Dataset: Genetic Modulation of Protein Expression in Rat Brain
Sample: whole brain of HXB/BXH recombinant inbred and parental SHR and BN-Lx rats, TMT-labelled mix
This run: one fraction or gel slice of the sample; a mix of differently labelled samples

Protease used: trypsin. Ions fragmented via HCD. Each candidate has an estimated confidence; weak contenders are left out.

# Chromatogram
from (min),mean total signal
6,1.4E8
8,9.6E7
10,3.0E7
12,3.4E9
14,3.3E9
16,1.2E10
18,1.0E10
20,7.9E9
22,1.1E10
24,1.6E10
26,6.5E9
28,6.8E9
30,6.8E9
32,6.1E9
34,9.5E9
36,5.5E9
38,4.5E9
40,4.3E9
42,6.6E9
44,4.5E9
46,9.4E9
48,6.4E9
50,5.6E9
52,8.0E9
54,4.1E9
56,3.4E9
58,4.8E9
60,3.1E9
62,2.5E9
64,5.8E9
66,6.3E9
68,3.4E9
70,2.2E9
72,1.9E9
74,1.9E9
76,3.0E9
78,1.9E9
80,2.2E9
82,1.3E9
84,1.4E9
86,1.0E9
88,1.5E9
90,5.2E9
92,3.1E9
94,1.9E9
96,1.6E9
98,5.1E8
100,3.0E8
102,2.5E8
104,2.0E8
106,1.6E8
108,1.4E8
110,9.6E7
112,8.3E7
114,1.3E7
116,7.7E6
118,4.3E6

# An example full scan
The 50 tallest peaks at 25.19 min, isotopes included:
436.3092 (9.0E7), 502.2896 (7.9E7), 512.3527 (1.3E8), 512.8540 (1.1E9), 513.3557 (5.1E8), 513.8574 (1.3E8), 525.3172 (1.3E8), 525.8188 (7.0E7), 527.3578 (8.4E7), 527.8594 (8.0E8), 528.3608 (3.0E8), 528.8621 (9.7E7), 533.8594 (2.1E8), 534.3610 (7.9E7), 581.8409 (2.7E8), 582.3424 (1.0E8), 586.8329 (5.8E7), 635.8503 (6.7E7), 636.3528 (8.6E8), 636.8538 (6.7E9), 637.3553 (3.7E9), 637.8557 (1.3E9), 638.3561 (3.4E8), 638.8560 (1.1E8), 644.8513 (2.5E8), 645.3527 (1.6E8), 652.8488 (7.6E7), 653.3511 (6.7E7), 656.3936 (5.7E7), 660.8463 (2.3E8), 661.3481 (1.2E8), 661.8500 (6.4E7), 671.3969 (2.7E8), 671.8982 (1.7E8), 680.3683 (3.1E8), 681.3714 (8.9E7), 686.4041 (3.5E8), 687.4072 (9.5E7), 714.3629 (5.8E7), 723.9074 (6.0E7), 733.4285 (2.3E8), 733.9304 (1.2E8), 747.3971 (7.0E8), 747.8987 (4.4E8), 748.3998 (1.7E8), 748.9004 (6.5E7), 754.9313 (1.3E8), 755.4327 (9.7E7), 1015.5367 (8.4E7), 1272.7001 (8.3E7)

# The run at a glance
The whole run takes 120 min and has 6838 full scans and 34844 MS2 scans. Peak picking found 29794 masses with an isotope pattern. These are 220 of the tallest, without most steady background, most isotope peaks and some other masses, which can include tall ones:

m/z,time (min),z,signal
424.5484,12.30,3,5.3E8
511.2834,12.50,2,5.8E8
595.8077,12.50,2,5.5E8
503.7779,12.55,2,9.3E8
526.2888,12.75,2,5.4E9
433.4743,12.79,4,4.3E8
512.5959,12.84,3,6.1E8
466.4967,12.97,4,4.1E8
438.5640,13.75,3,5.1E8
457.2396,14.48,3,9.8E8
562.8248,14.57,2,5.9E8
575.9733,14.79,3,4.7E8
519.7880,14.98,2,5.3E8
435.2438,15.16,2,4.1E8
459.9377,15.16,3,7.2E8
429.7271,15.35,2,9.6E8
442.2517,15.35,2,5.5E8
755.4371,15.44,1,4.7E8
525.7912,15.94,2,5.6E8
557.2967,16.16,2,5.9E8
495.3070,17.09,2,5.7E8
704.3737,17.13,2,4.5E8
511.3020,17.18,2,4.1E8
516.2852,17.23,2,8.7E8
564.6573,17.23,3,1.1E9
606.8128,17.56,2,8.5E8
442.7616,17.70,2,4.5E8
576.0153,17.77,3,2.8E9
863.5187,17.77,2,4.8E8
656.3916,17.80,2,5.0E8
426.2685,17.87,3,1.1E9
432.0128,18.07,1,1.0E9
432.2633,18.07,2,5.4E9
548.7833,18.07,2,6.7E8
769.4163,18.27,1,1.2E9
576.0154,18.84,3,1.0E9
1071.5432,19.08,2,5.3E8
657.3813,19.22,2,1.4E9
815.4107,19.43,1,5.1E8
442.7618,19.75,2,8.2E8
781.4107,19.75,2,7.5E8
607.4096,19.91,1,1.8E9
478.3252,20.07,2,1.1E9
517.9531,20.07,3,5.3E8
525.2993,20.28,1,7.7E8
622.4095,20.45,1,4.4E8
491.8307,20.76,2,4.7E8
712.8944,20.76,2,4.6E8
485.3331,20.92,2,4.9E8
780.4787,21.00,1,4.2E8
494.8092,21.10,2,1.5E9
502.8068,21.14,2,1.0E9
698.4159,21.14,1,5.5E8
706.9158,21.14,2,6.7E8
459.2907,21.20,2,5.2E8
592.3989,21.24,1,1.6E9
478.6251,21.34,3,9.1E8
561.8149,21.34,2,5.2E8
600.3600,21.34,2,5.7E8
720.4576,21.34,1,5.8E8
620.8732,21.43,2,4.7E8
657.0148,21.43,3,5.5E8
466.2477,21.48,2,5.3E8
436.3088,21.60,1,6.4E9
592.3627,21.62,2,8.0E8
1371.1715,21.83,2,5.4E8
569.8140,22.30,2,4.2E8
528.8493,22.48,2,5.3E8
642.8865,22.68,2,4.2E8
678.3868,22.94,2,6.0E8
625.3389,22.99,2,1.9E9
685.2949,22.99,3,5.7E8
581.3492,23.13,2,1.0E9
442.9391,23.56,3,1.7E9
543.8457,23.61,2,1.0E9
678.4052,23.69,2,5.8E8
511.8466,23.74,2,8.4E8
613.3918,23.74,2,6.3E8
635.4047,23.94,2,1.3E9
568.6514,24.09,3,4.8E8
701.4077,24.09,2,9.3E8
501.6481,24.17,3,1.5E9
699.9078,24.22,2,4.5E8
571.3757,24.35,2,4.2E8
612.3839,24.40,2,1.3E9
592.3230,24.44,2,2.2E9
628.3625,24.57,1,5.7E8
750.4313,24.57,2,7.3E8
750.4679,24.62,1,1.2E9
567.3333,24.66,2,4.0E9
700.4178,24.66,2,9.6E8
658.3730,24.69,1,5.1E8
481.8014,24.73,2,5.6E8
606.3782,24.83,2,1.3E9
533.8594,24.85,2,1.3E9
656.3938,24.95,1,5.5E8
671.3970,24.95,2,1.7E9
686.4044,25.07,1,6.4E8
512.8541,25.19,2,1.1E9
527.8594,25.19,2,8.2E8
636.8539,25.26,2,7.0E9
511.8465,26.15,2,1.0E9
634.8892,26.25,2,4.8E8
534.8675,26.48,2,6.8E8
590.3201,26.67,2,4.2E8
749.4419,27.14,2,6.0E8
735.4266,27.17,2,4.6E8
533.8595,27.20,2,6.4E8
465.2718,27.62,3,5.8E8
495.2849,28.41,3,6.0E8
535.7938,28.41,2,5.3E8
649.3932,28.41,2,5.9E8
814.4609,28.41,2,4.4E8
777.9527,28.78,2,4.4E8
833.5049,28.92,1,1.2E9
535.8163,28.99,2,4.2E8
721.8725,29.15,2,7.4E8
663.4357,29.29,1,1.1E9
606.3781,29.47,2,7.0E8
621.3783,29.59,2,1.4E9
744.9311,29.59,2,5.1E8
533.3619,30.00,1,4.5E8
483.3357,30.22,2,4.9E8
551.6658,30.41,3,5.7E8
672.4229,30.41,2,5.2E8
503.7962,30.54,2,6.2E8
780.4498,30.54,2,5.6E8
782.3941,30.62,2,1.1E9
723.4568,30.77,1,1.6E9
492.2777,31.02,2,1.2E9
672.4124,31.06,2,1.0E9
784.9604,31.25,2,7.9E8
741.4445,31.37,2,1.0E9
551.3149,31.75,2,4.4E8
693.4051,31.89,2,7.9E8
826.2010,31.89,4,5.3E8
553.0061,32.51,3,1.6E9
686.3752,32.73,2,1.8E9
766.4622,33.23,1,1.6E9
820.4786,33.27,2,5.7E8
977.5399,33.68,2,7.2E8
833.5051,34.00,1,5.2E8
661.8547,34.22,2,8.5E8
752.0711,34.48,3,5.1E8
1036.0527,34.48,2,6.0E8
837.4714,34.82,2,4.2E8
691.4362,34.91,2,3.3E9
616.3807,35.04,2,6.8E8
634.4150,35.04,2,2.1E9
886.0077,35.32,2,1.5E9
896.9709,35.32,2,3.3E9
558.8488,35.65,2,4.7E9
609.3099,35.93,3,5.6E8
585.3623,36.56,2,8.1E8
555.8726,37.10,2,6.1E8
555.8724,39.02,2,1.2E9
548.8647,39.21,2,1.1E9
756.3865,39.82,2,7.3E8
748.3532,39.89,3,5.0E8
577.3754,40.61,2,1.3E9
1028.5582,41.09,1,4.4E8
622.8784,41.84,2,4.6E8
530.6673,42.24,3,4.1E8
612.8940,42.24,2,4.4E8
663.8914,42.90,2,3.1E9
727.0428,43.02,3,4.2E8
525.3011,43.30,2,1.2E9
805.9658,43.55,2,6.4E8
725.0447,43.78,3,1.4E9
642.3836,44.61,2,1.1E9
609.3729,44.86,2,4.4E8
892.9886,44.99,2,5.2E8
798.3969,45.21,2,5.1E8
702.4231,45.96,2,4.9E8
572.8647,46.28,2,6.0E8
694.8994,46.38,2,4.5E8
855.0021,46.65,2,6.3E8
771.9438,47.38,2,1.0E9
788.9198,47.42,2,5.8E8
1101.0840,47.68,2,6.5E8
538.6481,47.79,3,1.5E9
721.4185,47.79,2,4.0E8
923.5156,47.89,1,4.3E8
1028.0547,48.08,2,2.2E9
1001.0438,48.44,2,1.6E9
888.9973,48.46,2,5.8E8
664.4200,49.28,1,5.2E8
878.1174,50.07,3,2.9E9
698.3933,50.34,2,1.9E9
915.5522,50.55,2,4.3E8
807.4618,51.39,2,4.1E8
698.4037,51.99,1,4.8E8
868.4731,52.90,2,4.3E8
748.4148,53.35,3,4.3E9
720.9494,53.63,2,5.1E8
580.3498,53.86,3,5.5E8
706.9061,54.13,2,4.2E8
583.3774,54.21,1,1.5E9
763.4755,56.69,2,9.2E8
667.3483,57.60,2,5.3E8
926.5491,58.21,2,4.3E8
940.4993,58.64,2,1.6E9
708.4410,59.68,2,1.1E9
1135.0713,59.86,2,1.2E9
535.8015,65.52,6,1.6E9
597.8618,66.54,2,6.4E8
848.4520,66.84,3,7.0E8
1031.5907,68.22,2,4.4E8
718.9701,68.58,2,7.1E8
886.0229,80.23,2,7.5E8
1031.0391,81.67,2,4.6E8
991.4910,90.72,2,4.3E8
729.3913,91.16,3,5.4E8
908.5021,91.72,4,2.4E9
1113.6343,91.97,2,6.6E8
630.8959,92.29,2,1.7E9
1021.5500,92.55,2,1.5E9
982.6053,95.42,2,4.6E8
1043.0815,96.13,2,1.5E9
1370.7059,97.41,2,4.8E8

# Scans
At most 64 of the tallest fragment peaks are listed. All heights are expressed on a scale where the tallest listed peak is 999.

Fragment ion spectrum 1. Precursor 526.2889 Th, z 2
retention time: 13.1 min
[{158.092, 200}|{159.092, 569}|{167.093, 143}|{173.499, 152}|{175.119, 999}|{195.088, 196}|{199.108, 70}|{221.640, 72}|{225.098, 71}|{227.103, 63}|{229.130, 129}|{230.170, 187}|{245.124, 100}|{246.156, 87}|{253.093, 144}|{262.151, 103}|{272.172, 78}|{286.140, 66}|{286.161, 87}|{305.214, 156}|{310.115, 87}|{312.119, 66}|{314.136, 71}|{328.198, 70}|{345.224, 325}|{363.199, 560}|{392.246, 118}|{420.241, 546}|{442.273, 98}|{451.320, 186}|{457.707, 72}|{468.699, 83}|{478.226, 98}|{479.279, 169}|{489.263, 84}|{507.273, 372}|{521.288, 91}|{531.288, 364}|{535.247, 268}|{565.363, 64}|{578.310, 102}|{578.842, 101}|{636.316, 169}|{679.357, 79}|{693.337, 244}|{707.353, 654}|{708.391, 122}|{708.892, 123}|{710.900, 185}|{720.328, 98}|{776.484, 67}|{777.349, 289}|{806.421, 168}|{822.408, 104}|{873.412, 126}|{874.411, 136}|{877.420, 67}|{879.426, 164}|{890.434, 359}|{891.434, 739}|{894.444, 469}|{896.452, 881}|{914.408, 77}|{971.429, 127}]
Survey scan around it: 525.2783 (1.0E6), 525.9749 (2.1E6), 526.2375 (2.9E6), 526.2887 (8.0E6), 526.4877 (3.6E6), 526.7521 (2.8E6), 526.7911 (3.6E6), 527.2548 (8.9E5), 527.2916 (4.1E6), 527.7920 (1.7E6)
Sequence: [TMTpro]-SEGEVAR - 99%
Protein: Rab GDP dissociation inhibitor alpha (Gdi1, P50398)
Fragment assignments:
175.12,y1
707.35,b4
531.29,y5
345.22,y3
158.09,y1-NH3
806.42,b5
305.21,intact tag
229.13,y2-NH3
392.25,b1
578.31,b3
521.29,b2
246.16,y2
679.36,a4
328.20,y3-NH3
286.14,int. GEV

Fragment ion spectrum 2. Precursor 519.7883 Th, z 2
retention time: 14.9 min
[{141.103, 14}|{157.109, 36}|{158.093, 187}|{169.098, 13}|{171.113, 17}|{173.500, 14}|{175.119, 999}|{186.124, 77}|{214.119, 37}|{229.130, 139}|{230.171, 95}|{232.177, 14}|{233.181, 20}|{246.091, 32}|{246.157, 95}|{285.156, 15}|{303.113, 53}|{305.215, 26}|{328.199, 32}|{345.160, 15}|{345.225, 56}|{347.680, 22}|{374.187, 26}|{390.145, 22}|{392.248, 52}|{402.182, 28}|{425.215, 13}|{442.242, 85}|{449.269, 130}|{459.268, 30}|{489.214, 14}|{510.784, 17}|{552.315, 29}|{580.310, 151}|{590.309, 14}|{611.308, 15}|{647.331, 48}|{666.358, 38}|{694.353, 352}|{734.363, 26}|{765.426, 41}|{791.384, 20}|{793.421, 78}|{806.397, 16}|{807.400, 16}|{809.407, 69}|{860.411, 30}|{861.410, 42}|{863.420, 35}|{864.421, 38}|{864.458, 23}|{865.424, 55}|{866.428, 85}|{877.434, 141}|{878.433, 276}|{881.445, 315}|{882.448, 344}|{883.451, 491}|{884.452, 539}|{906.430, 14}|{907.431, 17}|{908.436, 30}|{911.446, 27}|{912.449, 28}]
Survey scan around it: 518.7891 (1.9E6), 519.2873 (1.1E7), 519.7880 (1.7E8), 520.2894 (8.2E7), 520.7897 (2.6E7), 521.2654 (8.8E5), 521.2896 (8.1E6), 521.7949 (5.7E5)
Sequence: [TMTpro]-SGMNVAR - 99%
Protein: Pyruvate kinase PKM (Pkm, P11980)
Fragment assignments:
175.12,y1
694.35,b4
158.09,y1-NH3
580.31,b3
229.13,y2-NH3
449.27,b2
246.16,y2
442.24,y4-NH3
793.42,b5
186.12,int. NV-CO
345.23,y3
303.11,int. GMN
392.25,b1
647.33,y6
765.43,a5
666.36,a4
214.12,int. NV
157.11,y1-H2O
246.09,int. MN
328.20,y3-NH3
459.27,y4
552.32,a3
402.18,int. GMNV
305.22,intact tag
864.46,b6
171.11,int. VA
510.78,parent-H2O²⁺
285.16,int. NVA
345.16,int. MNV
590.31,y5

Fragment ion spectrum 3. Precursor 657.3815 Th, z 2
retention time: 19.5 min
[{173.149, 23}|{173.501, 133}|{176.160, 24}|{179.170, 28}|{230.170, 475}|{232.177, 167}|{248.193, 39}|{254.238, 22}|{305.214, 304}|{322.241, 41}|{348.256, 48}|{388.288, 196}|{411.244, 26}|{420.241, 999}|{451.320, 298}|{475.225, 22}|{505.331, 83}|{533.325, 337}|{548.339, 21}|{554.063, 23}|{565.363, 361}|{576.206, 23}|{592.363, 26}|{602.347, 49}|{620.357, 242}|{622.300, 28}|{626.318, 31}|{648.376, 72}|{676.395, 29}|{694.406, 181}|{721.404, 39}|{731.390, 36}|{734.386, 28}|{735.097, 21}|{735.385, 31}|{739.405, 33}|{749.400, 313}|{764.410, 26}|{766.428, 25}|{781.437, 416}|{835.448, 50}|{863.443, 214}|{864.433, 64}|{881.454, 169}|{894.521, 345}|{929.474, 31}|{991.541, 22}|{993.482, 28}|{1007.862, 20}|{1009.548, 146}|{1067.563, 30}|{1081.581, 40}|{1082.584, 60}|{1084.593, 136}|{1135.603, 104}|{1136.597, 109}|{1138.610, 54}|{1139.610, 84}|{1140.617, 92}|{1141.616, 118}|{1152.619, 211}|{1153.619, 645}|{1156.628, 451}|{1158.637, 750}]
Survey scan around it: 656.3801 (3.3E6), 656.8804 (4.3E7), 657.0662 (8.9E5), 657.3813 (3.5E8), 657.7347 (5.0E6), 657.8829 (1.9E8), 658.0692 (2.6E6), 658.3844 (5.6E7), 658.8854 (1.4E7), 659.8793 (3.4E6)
Sequence: [TMTpro]-DLSDAGK[TMTpro] - 90%
Protein: IQ motif and Sec7 domain ArfGEF 2 (Iqsec2, A0A8I6GKX8)
Fragment assignments:
420.24,b1
781.44,y5
894.52,y6
533.33,b2
305.21,intact tag
451.32,y1
620.36,b3
863.44,b6
694.41,y4
505.33,a2
648.38,parent-H2O²⁺
835.45,a6
602.35,b3-H2O
735.39,b4
676.40,y4-H2O
592.36,a3
764.41,y5-NH3

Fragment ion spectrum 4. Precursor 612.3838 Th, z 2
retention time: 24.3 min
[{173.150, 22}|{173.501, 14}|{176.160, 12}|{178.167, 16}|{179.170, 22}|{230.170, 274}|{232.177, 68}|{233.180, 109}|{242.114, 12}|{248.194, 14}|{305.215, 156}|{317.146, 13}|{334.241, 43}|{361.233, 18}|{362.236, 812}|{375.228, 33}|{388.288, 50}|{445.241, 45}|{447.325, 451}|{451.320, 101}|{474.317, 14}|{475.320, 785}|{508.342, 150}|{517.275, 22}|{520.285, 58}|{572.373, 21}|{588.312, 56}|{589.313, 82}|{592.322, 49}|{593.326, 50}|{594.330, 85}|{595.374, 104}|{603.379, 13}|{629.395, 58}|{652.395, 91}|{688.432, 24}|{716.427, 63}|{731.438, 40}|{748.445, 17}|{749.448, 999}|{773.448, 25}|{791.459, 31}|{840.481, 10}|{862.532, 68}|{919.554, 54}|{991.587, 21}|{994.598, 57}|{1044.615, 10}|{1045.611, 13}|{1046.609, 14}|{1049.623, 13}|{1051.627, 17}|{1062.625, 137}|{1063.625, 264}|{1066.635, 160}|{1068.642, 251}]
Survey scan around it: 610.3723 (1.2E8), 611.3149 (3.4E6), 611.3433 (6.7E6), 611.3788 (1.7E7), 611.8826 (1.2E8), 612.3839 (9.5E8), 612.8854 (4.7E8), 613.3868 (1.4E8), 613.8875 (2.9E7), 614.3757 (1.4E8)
Sequence: [TMTpro]-GLPGSGK[TMTpro] - 99%
Protein: Heterogeneous nuclear ribonucleoprotein U-like 2 (Hnrnpul2, D4ABT8) (or a close relative)
Fragment assignments:
749.45,y5
362.24,b1
475.32,b2
447.33,a2
305.22,intact tag
508.34,y2
595.37,y3
451.32,y1
652.40,y4
862.53,y6
716.43,b5
629.40,b4
334.24,a1
731.44,y5-H2O
375.23,y5²⁺
773.45,b6
688.43,a5
572.37,b3
603.38,parent-H2O²⁺
242.11,int. PGS

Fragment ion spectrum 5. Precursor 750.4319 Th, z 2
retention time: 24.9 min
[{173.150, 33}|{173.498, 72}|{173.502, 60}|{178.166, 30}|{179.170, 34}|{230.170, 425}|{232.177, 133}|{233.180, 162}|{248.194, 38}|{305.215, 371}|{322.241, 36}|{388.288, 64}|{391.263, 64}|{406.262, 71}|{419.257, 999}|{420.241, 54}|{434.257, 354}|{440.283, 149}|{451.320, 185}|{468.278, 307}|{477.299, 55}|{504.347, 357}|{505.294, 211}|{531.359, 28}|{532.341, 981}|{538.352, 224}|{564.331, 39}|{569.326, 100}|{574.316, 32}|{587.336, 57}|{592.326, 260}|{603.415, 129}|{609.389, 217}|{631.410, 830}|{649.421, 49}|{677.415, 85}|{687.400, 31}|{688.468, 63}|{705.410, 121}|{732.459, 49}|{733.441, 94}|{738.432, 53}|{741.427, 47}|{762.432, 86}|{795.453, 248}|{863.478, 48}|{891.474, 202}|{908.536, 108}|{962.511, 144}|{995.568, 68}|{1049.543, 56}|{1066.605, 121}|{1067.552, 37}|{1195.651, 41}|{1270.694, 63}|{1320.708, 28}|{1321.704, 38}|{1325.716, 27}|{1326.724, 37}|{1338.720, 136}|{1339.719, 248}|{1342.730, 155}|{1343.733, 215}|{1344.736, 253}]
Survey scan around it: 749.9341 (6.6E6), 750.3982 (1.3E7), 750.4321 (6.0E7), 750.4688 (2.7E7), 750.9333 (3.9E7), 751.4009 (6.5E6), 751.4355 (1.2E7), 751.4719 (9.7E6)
Sequence: [TMTpro]-EASLGEASK[TMTpro] - 99%
Protein: Spectrin beta chain (Sptbn1, A6JQC5)
Fragment assignments:
305.22,intact tag
434.26,b1
592.33,b3
795.45,y5
538.35,y2
609.39,y3
505.29,b2
891.47,b6
451.32,y1
962.51,b7
705.41,b4
1066.61,y8
908.54,y6
762.43,b5
677.42,a4
406.26,a1
995.57,y7
1049.54,b8
477.30,a2
738.43,y4
863.48,a6
741.43,parent-H2O²⁺
564.33,a3
574.32,b3-H2O
687.40,b4-H2O

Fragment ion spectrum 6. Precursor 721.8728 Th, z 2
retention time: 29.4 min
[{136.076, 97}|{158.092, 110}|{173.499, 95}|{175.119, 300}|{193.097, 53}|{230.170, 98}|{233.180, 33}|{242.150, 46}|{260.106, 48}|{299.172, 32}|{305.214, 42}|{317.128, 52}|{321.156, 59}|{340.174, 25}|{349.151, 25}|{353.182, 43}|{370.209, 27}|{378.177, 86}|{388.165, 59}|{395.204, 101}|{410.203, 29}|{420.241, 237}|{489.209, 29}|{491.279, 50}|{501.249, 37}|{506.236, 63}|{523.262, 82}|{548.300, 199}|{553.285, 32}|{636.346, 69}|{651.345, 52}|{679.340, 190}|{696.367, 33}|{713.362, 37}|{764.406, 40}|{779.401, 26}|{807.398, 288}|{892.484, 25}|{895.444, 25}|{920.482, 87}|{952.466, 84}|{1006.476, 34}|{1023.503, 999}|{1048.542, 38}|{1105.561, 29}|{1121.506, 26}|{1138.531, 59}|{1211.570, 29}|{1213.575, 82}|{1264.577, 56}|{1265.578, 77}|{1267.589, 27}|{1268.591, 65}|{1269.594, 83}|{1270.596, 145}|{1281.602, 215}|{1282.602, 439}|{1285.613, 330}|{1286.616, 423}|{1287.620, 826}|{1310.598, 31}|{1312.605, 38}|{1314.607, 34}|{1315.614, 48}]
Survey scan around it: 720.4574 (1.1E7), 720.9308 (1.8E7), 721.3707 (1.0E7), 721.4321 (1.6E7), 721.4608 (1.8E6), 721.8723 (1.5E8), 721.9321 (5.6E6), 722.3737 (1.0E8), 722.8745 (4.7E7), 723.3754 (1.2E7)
Sequence: [TMTpro]-DAGMQLQGYR - 99%
Protein: Aspartate aminotransferase, mitochondrial (Got2, P00507)
Fragment assignments:
1023.50,y9
175.12,y1
807.40,b5
420.24,b1
548.30,b3
679.34,b4
158.09,y1-NH3
395.20,y3
136.08,immonium Y
920.48,b6
378.18,y3-NH3
952.47,y8
523.26,y4
636.35,y5
506.24,y4-NH3
388.17,int. AGMQ
321.16,y2-NH3
651.35,a4
317.13,int. GMQ
491.28,b2
260.11,int. MQ
242.15,int. QL
305.21,intact tag
764.41,y6
1048.54,b7
501.25,int. MQLQ
713.36,parent-NH3²⁺
1006.48,y9-NH3
299.17,int. LQG
1105.56,b8
370.21,int. QLQ
779.40,a5
892.48,a6
349.15,int. QGY
895.44,y7

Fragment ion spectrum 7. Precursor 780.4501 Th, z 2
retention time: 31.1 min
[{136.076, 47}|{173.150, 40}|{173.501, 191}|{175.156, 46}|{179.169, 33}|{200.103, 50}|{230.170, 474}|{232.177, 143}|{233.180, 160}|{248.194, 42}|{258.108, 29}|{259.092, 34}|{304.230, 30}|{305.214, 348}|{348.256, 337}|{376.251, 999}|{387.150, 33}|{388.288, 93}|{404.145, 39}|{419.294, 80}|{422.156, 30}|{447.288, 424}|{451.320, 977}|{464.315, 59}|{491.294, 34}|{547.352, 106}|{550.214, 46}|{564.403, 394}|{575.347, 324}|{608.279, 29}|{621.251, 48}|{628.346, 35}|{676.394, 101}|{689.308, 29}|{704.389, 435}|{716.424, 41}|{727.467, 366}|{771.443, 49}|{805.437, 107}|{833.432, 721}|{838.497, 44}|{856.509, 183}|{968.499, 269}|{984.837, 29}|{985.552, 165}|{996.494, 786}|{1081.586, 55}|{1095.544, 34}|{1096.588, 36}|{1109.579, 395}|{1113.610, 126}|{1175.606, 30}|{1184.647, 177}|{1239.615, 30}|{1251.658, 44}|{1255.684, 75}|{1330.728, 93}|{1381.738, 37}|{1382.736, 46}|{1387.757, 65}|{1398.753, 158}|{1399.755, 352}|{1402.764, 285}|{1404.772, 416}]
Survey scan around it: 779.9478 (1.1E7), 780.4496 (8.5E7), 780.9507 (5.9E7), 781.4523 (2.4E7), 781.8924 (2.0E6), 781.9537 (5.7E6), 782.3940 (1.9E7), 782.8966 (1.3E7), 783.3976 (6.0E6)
Sequence: [TMTpro]-AAQEEYIK[TMTpro] - 99%
Protein: Fructose-bisphosphate aldolase A (Aldoa, P05065)
Fragment assignments:
376.25,b1
451.32,y1
996.49,b6
833.43,b5
704.39,b4
447.29,b2
1109.58,b7
564.40,y2
727.47,y3
305.21,intact tag
348.26,a1
575.35,b3
968.50,a6
856.51,y4
1184.65,y7
985.55,y5
1113.61,y6
805.44,a5
547.35,a3
676.39,a4
419.29,a2
1081.59,a7
200.10,int. AQ
771.44,parent-H2O²⁺
136.08,immonium Y
550.21,int. QEEY
838.50,y4-H2O
404.15,int. EEY-H2O
1096.59,y6-NH3
259.09,int. EE
387.15,int. QEE
422.16,int. EEY
258.11,int. QE

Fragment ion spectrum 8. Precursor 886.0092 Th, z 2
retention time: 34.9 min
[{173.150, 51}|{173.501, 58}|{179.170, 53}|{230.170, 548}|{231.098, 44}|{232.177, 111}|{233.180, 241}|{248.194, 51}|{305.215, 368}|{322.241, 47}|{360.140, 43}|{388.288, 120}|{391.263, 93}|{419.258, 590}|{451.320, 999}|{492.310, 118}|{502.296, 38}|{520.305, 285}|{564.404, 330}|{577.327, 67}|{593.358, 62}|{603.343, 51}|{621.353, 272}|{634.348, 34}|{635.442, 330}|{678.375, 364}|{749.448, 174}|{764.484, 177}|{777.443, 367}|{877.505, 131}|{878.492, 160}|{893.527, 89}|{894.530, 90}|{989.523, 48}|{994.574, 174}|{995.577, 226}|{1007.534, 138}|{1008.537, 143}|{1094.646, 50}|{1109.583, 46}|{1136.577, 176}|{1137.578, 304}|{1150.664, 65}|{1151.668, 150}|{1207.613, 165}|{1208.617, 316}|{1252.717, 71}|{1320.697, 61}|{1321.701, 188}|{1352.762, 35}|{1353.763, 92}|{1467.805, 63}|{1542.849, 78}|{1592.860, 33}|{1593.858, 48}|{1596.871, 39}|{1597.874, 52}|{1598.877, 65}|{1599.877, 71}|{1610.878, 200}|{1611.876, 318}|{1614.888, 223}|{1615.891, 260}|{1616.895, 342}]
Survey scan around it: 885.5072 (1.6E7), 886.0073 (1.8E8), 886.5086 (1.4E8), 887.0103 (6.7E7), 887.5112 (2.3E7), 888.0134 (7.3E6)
Sequence: [TMTpro]-NTTGVTEEALK[TMTpro] - 99%
Protein: Spectrin alpha chain, non-erythrocytic 1 (Sptan1, P16086)
Fragment assignments:
451.32,y1
419.26,b1
305.22,intact tag
777.44,b5
678.38,b4
635.44,y3
564.40,y2
520.31,b2
621.35,b3
764.48,y4
1136.58,b8
749.45,a5
994.57,y6
1207.61,b9
878.49,b6
1008.54,b7 13C
1007.53,b7
492.31,a2
391.26,a1
894.53,y5 13C
893.53,y5
1150.66,y8
593.36,a3
1320.70,b10
603.34,b3-H2O
989.52,b7-H2O
231.10,int. TE
360.14,int. TEE
502.30,b2-H2O
1352.76,y10

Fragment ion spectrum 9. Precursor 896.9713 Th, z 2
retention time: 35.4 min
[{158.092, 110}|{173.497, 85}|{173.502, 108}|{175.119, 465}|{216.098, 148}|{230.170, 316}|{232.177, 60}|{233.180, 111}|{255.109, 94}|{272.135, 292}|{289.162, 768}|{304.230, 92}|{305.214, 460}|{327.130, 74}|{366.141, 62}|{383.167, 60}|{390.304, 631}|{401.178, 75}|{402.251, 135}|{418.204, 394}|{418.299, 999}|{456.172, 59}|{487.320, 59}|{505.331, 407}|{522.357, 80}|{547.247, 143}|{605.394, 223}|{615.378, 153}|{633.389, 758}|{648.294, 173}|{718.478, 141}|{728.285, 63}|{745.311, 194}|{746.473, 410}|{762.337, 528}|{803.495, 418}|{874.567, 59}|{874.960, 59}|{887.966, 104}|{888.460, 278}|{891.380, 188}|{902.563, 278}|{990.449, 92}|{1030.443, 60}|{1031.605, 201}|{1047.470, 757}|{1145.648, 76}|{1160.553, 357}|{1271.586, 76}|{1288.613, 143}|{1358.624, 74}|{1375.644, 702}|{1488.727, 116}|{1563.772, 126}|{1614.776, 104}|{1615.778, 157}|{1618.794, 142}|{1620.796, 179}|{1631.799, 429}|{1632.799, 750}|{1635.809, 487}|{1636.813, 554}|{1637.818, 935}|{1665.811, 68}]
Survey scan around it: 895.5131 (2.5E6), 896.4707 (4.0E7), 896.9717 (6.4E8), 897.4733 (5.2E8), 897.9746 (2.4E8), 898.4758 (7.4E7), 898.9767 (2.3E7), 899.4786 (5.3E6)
Sequence: [TMTpro]-LSQIGVENTEENR - 99%
Protein: Fructose-bisphosphate aldolase C (Aldoc, P09117)
Fragment assignments:
418.30,b1
289.16,y2
633.39,b3
1047.47,y9
1375.64,y12
390.30,a1
762.34,y6
175.12,y1
305.21,intact tag
803.50,b5
746.47,b4
505.33,b2
418.20,y3
1160.55,y10
272.14,y2-NH3
902.56,b6
888.46,parent-NH3²⁺
605.39,a3
1031.61,b7
745.31,y6-NH3
891.38,y7
648.29,y5
615.38,b3-H2O
216.10,int. SQ
547.25,y4
1288.61,y11
718.48,a4
158.09,y1-NH3
887.97,parent-H2O²⁺
990.45,y8
1271.59,y11-NH3
1145.65,b8
401.18,y3-NH3
1358.62,y12-NH3
1030.44,y9-NH3
874.57,a6
487.32,b2-H2O

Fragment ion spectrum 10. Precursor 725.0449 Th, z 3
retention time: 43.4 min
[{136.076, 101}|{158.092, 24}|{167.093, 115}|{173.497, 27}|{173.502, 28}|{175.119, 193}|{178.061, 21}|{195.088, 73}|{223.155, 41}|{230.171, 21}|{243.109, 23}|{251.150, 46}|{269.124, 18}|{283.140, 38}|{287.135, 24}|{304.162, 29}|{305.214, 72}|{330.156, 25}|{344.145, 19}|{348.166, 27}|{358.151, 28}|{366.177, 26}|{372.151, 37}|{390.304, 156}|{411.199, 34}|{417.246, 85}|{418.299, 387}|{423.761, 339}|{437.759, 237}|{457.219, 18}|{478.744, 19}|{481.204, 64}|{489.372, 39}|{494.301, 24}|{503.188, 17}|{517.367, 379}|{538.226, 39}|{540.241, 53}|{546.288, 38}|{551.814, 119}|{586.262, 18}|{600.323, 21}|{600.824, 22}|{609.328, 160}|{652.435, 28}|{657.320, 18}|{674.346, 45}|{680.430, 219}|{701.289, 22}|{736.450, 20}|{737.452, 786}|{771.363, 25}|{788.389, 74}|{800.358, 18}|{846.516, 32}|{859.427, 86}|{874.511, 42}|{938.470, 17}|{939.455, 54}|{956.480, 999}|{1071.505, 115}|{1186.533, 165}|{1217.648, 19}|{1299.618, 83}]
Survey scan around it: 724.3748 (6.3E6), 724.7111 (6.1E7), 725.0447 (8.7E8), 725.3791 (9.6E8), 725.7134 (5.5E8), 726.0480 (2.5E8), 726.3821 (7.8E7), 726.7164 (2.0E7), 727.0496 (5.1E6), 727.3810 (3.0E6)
Sequence: [TMTpro]-IVYGHLDDPANQEIER - 99%
Protein: Aconitate hydratase, mitochondrial (Aco2, Q9ER34)
Fragment assignments:
956.48,y8
737.45,b4
418.30,b1
517.37,b2
437.76,b5²⁺
680.43,b3
175.12,y1
1186.53,y10
609.33,b8²⁺
390.30,a1
551.81,b7²⁺
1071.51,y9
167.09,int. GH-CO
136.08,immonium Y
859.43,y7
417.25,y3
1299.62,y11
788.39,y6
195.09,int. GH
305.21,intact tag
481.20,int. HLDD
939.46,y8-NH3
540.24,int. PANQE
251.15,int. HL
674.35,y5
874.51,b5
223.16,int. HL-CO
489.37,a2
283.14,int. PAN
546.29,y4
372.15,int. NQE
411.20,int. PANQ
846.52,a5
304.16,y2
652.44,a3
358.15,int. YGH
366.18,int. HLD
771.36,y6-NH3
494.30,b6²⁺
158.09,y1-NH3
287.14,y2-NH3
243.11,int. NQ
600.82,b8-H2O²⁺ 13C
600.32,b8-H2O²⁺
1217.65,b8
478.74,y8²⁺
344.15,int. LDD
457.22,int. VYGH
657.32,y5-NH3
938.47,y8-H2O

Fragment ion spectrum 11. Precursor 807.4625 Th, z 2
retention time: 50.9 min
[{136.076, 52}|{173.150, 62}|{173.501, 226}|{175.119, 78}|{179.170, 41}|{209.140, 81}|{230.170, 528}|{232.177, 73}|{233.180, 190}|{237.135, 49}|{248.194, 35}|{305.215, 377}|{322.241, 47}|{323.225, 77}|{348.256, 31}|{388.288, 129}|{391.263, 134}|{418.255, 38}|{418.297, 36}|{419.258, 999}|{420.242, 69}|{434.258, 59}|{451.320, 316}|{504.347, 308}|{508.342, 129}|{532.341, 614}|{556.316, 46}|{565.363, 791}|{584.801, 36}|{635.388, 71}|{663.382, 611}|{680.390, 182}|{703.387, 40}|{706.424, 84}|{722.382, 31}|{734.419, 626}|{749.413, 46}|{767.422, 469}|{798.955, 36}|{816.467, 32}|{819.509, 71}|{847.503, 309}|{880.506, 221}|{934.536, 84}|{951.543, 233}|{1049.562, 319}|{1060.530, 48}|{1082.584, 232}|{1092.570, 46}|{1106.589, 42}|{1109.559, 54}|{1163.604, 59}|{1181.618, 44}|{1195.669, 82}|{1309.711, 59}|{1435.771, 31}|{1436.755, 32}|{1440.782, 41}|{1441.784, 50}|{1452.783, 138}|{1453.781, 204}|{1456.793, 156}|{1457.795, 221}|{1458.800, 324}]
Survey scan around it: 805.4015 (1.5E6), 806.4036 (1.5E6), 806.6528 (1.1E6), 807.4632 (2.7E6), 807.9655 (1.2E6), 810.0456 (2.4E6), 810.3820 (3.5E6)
Sequence: [TMTpro]-NIMALSDGGK[TMTpro] - 99%
Protein: Calbindin (Calb1, P07171)
Fragment assignments:
419.26,b1
565.36,y3
734.42,b4
532.34,b2
663.38,b3
767.42,y5
305.22,intact tag
1049.56,b7
451.32,y1
847.50,b5
504.35,a2
951.54,y7
1082.58,y8
880.51,y6
680.39,y4
391.26,a1
508.34,y2
934.54,b6
706.42,a4
1195.67,y9
819.51,a5
635.39,a3
1163.60,b9
749.41,y5-H2O
1106.59,b8
798.96,parent-NH3²⁺

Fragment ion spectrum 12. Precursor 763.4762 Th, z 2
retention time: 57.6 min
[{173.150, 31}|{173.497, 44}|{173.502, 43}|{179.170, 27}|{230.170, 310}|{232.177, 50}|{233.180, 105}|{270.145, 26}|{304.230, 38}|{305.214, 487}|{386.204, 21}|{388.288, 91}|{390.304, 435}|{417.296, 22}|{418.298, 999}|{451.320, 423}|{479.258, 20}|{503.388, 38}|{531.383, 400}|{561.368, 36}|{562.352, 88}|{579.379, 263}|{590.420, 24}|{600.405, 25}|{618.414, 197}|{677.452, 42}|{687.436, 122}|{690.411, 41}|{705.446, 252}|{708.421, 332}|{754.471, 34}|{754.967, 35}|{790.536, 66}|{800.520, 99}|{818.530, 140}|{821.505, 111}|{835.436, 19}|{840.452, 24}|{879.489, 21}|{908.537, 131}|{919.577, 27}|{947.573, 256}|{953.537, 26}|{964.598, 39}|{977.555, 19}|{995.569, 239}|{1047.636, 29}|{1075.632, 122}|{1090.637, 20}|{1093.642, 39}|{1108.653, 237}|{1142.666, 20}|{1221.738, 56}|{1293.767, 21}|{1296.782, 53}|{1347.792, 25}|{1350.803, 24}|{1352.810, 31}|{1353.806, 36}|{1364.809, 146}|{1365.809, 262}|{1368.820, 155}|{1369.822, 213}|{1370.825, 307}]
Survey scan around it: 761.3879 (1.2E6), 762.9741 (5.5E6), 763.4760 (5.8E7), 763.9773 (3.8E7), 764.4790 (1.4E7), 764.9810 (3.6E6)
Sequence: [TMTpro]-IISSIEQK[TMTpro] - 99%
Protein: 14-3-3 protein epsilon (Ywhae, P62260)
Fragment assignments:
418.30,b1
305.21,intact tag
390.30,a1
451.32,y1
531.38,b2
708.42,y3
579.38,y2
947.57,b6
705.45,b4
995.57,y6
1108.65,y7
618.41,b3
818.53,b5
908.54,y5
687.44,b4-H2O
1075.63,b7
821.51,y4
800.52,b5-H2O
562.35,y2-NH3
790.54,a5
677.45,a4
690.41,y3-H2O
503.39,a2
561.37,y2-H2O
754.97,parent-NH3²⁺
754.47,parent-H2O²⁺
1047.64,a7
919.58,a6
600.41,b3-H2O
590.42,a3
1090.64,y7-H2O
977.56,y6-H2O

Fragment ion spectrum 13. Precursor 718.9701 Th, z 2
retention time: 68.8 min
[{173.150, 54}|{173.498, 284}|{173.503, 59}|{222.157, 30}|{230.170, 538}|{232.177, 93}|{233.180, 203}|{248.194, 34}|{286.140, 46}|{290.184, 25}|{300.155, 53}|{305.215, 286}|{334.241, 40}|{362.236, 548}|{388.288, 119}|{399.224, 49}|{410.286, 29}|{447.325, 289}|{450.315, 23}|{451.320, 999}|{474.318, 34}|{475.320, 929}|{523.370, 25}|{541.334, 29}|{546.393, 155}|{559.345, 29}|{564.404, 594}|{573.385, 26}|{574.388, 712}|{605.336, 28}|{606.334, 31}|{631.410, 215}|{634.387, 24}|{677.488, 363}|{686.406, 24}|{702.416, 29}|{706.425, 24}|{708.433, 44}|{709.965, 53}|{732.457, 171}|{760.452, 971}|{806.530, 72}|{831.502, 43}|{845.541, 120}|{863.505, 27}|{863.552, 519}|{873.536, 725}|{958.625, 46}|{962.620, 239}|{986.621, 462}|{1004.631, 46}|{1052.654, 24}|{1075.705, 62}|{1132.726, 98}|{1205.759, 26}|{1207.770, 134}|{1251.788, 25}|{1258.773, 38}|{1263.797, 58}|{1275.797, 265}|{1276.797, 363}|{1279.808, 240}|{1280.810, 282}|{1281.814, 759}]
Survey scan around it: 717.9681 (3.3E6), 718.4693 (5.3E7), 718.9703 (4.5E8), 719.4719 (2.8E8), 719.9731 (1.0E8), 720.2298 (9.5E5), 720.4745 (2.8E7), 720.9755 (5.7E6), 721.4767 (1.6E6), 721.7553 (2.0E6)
Sequence: [TMTpro]-GLVGEIIK[TMTpro] - 99%
Protein: Nucleoside diphosphate kinase A (Nme1, Q05982) (or a close relative)
Fragment assignments:
451.32,y1
760.45,b5
475.32,b2
873.54,b6
574.39,b3
564.40,y2
362.24,b1
863.55,y5
986.62,b7
677.49,y3
447.33,a2
305.22,intact tag
962.62,y6
631.41,b4
732.46,a5
546.39,a3
845.54,y5-H2O
806.53,y4
1075.71,y7
709.97,parent-H2O²⁺
300.16,int. GEI
399.22,int. LVGE
958.63,a7
286.14,int. VGE
334.24,a1

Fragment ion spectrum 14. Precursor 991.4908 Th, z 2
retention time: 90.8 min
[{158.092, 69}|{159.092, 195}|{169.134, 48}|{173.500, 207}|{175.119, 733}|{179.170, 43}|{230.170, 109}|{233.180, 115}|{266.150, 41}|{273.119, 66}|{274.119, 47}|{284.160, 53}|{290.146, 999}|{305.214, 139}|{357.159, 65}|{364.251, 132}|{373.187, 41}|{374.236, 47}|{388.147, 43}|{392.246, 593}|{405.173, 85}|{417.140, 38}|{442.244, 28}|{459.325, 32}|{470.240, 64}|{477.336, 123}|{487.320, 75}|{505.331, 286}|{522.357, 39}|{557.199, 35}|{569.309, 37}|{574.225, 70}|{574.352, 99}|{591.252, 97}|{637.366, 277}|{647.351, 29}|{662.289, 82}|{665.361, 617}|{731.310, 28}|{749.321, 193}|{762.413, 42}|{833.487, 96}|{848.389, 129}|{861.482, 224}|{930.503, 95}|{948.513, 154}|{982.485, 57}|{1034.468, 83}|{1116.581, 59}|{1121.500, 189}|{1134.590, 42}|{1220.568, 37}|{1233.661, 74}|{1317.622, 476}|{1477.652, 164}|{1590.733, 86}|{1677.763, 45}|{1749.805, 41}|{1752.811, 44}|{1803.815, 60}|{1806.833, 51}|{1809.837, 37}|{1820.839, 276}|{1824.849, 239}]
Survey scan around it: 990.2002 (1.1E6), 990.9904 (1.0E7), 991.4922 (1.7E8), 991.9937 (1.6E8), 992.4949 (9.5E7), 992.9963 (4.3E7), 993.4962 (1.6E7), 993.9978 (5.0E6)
Sequence: [TMTpro]-SLC[Carbamidomethyl]PVSWVSAWDDR - 99%
Protein: RCG63044 (rCG_63044, A6HV08)
Fragment assignments:
290.15,y2
175.12,y1
665.36,b3
392.25,b1
1317.62,y11
505.33,b2
637.37,a3
861.48,b5
159.09,immonium W
749.32,y6
1121.50,y9
1477.65,y12
948.51,b6
305.21,intact tag
364.25,a1
848.39,y7
477.34,a2
591.25,y4
833.49,a5
930.50,b6-H2O
1590.73,y13
405.17,y3
1034.47,y8
662.29,y5
487.32,b2-H2O
1233.66,b8
574.23,y4-NH3
158.09,y1-NH3
273.12,y2-NH3
357.16,int. C[Carbamidomethyl]PV
470.24,int. LC[Carbamidomethyl]PV
1116.58,b7-H2O
982.49,parent-H2O²⁺
284.16,int. PVS
274.12,int. SW
388.15,y3-NH3
1134.59,b7
762.41,b4
266.15,int. PVS-H2O
373.19,int. VSW
417.14,int. WDD
1220.57,y10
569.31,int. PVSWV
647.35,b3-H2O
731.31,y6-H2O

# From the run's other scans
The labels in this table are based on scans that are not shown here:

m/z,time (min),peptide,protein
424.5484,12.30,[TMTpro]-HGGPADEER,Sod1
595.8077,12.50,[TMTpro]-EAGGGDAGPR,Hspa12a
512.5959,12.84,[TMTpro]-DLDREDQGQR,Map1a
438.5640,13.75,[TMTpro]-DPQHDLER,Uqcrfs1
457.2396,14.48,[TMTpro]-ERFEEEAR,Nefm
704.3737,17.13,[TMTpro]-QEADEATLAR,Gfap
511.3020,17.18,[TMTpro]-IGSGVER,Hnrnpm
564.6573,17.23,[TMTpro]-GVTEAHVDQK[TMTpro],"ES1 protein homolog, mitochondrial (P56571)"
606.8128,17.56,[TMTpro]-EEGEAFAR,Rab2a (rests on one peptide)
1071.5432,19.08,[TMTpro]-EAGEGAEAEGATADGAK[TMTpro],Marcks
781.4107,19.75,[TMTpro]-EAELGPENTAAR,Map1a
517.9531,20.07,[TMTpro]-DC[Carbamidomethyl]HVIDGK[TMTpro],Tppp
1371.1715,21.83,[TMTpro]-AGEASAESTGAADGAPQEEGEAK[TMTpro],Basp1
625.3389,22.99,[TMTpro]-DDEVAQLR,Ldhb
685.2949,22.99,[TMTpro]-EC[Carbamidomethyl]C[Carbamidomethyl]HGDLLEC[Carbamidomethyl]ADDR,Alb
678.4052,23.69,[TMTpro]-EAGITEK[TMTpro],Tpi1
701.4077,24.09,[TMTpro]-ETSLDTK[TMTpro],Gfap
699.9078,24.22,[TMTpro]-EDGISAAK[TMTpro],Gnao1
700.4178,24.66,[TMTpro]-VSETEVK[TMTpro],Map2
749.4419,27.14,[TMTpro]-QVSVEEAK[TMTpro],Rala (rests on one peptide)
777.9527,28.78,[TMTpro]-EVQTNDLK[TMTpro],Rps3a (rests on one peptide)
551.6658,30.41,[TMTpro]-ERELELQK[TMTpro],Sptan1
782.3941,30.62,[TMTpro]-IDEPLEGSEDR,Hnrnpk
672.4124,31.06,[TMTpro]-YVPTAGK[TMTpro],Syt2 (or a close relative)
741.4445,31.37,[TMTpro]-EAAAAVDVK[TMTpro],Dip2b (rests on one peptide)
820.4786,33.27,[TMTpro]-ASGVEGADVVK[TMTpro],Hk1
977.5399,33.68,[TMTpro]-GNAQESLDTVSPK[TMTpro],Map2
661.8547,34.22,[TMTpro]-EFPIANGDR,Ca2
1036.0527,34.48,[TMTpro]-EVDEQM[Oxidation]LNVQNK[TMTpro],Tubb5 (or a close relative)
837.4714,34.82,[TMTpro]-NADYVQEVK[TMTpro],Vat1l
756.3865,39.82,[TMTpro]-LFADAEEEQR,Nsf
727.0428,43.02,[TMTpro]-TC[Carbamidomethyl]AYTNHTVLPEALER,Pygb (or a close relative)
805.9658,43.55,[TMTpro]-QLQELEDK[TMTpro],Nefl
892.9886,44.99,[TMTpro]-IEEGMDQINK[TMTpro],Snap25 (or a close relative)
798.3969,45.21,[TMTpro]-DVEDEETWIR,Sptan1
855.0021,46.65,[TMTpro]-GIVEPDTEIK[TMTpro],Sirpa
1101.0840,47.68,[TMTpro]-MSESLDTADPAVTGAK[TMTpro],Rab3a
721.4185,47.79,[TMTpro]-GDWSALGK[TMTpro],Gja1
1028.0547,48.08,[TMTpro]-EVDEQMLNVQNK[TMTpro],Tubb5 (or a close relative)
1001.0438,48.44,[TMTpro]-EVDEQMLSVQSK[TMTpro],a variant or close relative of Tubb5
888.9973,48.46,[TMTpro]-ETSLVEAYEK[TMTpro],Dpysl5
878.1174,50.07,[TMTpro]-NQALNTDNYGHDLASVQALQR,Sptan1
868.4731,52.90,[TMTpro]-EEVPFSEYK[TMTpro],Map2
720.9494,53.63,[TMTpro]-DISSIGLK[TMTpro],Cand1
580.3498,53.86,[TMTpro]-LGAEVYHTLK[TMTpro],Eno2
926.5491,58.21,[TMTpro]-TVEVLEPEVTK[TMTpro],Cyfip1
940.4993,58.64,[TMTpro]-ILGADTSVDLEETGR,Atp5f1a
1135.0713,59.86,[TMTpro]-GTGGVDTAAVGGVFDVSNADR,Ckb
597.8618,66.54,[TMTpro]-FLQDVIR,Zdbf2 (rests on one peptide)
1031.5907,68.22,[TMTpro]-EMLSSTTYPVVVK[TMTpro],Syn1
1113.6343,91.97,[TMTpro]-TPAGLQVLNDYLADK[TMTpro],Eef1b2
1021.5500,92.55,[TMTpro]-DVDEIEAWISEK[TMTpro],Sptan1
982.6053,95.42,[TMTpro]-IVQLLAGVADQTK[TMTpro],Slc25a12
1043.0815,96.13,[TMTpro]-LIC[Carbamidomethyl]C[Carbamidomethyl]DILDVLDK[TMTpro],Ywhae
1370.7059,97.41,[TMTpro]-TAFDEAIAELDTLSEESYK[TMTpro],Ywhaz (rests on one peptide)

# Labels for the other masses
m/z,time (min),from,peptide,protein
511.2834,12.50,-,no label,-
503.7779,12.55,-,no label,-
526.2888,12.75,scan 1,[TMTpro]-SEGEVAR,Gdi1
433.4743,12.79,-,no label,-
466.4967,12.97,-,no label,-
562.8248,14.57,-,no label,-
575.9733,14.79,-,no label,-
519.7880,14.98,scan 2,[TMTpro]-SGMNVAR,Pkm
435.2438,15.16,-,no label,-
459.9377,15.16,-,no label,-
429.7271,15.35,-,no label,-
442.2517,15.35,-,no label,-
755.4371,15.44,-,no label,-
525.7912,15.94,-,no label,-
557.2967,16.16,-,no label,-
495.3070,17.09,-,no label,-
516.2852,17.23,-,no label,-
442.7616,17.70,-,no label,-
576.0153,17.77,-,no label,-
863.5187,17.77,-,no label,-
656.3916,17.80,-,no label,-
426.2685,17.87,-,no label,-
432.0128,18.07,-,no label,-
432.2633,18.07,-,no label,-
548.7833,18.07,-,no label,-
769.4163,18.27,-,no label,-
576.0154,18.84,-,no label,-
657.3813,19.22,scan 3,[TMTpro]-DLSDAGK[TMTpro],Iqsec2
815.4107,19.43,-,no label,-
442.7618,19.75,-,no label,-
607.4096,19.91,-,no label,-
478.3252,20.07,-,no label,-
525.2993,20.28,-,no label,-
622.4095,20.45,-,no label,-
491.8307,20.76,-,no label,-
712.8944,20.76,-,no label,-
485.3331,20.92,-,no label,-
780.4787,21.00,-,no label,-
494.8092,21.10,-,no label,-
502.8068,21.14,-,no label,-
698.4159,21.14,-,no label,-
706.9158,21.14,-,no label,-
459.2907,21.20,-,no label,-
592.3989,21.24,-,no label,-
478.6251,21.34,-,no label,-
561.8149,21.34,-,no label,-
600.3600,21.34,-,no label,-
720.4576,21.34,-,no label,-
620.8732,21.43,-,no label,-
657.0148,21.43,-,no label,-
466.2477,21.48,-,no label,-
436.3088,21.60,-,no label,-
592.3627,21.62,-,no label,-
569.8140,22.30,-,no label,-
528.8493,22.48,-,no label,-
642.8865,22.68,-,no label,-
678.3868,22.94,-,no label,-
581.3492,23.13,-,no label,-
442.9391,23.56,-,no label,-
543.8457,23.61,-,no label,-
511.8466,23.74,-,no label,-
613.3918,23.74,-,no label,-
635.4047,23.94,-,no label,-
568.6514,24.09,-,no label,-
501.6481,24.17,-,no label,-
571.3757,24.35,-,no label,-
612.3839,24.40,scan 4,[TMTpro]-GLPGSGK[TMTpro],Hnrnpul2 (or a close relative)
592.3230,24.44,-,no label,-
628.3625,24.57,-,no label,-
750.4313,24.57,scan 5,[TMTpro]-EASLGEASK[TMTpro],Sptbn1
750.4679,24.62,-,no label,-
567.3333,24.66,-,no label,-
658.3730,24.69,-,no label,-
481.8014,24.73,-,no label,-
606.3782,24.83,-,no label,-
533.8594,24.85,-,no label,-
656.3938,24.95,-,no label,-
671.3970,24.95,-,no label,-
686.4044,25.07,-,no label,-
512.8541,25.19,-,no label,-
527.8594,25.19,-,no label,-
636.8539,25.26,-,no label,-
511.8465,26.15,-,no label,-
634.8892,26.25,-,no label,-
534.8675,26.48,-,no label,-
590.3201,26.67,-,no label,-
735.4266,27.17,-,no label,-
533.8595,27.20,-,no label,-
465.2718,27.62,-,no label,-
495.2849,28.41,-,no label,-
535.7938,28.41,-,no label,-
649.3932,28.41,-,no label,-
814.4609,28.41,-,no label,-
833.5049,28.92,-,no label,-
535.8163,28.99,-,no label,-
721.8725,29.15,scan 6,[TMTpro]-DAGMQLQGYR,Got2
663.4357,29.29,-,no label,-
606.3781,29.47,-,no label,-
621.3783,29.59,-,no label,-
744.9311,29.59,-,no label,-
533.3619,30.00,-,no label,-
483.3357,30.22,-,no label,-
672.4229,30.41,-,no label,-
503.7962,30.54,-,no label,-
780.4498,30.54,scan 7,[TMTpro]-AAQEEYIK[TMTpro],Aldoa
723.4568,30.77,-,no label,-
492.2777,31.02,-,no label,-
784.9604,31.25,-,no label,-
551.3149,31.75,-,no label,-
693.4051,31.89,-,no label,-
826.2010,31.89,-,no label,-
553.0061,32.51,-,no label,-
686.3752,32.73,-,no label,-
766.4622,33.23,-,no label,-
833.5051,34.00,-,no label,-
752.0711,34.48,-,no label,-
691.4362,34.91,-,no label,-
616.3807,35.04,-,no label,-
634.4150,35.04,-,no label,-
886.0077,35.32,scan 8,[TMTpro]-NTTGVTEEALK[TMTpro],Sptan1
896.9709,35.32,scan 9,[TMTpro]-LSQIGVENTEENR,Aldoc
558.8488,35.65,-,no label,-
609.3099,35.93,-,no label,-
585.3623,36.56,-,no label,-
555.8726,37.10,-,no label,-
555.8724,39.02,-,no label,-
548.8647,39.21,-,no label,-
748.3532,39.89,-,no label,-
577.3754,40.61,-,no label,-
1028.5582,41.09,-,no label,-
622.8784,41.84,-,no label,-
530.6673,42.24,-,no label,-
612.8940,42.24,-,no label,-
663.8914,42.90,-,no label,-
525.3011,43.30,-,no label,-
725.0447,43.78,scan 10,[TMTpro]-IVYGHLDDPANQEIER,Aco2
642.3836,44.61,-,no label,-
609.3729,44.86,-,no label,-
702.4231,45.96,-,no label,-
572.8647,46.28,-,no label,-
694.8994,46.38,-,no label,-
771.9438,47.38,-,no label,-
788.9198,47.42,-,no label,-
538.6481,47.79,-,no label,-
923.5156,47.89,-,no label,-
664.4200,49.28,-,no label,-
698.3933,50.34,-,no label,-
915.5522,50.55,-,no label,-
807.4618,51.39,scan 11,[TMTpro]-NIMALSDGGK[TMTpro],Calb1
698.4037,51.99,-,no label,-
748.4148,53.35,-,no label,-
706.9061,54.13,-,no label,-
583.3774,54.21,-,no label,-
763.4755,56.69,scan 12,[TMTpro]-IISSIEQK[TMTpro],Ywhae
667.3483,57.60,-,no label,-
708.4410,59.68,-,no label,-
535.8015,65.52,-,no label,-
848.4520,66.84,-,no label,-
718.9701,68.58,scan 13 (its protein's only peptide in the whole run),[TMTpro]-GLVGEIIK[TMTpro],Nme1 (or a close relative) (rests on one peptide)
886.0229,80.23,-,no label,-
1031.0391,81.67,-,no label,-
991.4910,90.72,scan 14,[TMTpro]-SLC[Carbamidomethyl]PVSWVSAWDDR,RCG63044 (A6HV08)
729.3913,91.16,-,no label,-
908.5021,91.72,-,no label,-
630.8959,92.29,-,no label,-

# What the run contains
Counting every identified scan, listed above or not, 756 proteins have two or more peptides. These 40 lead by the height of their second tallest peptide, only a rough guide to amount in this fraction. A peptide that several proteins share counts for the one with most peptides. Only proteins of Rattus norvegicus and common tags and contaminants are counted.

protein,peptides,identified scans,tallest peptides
"Tubulin beta-5 chain (Tubb5, P69897)",5,164,2.2E9 1.6E9 1.1E8
"Spectrin alpha chain, non-erythrocytic 1 (Sptan1, P16086)",14,93,2.9E9 1.5E9 1.5E9
"14-3-3 protein epsilon (Ywhae, P62260)",6,42,1.5E9 9.2E8 2.1E8
"Microtubule-associated protein 2 (Map2, P15146)",12,32,9.6E8 7.2E8 4.3E8
"Spectrin beta chain (Sptbn1, A6JQC5)",15,59,7.3E8 7.0E8 3.3E8
"Microtubule-associated protein 1A (Map1a, P34926)",9,16,7.5E8 6.1E8 8.5E7
"Glial fibrillary acidic protein (Gfap, P47819)",7,14,9.3E8 4.5E8 5.8E7
"Pyruvate kinase PKM (Pkm, P11980)",3,14,5.3E8 4.2E8 2.8E6
"Aspartate aminotransferase, mitochondrial (Got2, P00507)",4,19,7.4E8 4.0E8 1.6E7
"RCG63044 (rCG_63044, A6HV08)",2,18,4.3E8 2.9E8
"Heterogeneous nuclear ribonucleoproteins A2/B1 (Hnrnpa2b1, A0ABK0KZ59)",2,2,3.4E8 2.7E8
"Gamma-enolase (Eno2, P07323)",4,15,5.5E8 2.6E8 1.7E8
"Inositol 1,4,5-trisphosphate-gated calcium channel ITPR1 (Itpr1, P29994)",7,14,3.2E8 2.5E8 8.3E7
"Neurofilament medium polypeptide (Nefm, P12839)",5,9,9.8E8 2.5E8 2.1E8
"Myosin-10 (Myh10, Q9JLT0)",10,38,2.2E8 2.1E8 1.9E8
"Histone H4 (H4c2, P62804)",2,22,3.1E8 2.1E8
"Tyrosine-protein phosphatase non-receptor type substrate 1 (Sirpa, P97710)",3,6,6.3E8 2.0E8 2.2E6
"Sodium/potassium-transporting ATPase subunit alpha-3 (Atp1a3, P06687)",8,58,3.4E8 1.9E8 1.1E7
"Heat shock protein family A (Hsp70) member 12A (Hspa12a, A0ABK0L380)",3,28,5.5E8 1.9E8 2.5E7
"Dynamin-1 (Dnm1, P21575)",8,20,2.1E8 1.8E8 2.9E7
"Heat shock protein HSP 90-beta (Hsp90ab1, P34058) (or a close relative)",4,17,5.2E8 1.8E8 5.5E7
"Cullin-associated NEDD8-dissociated protein 1 (Cand1, P97536)",4,13,5.1E8 1.8E8 1.2E8
"Vesicle-fusing ATPase (Nsf, Q9QUL6)",6,36,7.3E8 1.7E8 3.0E7
"Cytochrome b-c1 complex subunit Rieske, mitochondrial (Uqcrfs1, P20788)",3,17,5.1E8 1.6E8 2.0E6
"Contactin-1 (Cntn1, Q63198)",6,14,2.1E8 1.6E8 2.0E7
"Neurochondrin (Ncdn, O35095)",2,9,3.0E8 1.6E8
"Creatine kinase B-type (Ckb, P07335)",4,239,1.2E9 1.5E8 3.7E6
"Synapsin-1 (Syn1, P09951)",4,49,4.4E8 1.4E8 5.4E7
"Coronin (Coro1c, A6J220)",3,11,1.8E8 1.4E8 6.5E7
"Erythrocyte membrane protein band 4.1-like 3 (Epb41l3, A0A8I6AAL7)",6,19,1.7E8 1.3E8 8.0E7
"Cytoplasmic dynein 1 heavy chain 1 (Dync1h1, P38650)",12,18,3.3E8 1.3E8 5.7E7
"Neurofilament light polypeptide (Nefl, P19527)",4,11,6.4E8 1.2E8 4.5E7
"Dihydropyrimidinase-related protein 5 (Dpysl5, Q9JHU0)",2,11,5.8E8 1.2E8
"Clathrin heavy chain 1 (Cltc, P11442)",11,82,4.2E8 1.1E8 9.9E7
"Glyceraldehyde-3-phosphate dehydrogenase (Gapdh, P04797)",5,66,7.2E8 1.1E8 5.6E7
"Plectin (Plec, P30427)",14,29,1.2E8 1.1E8 9.5E7
"Hemoglobin alpha, adult chain 3 (Hba-a3, Q63910)",2,12,2.8E8 1.1E8
"Heterogeneous nuclear ribonucleoprotein U-like 2 (Hnrnpul2, D4ABT8)",5,11,1.3E9 1.1E8 8.2E7
"Homer protein homolog 1 (Homer1, Q9Z214)",3,9,1.1E8 1.1E8 5.3E7
"Ras-related protein Rab-3A (Rab3a, P63012)",2,23,6.5E8 1.0E8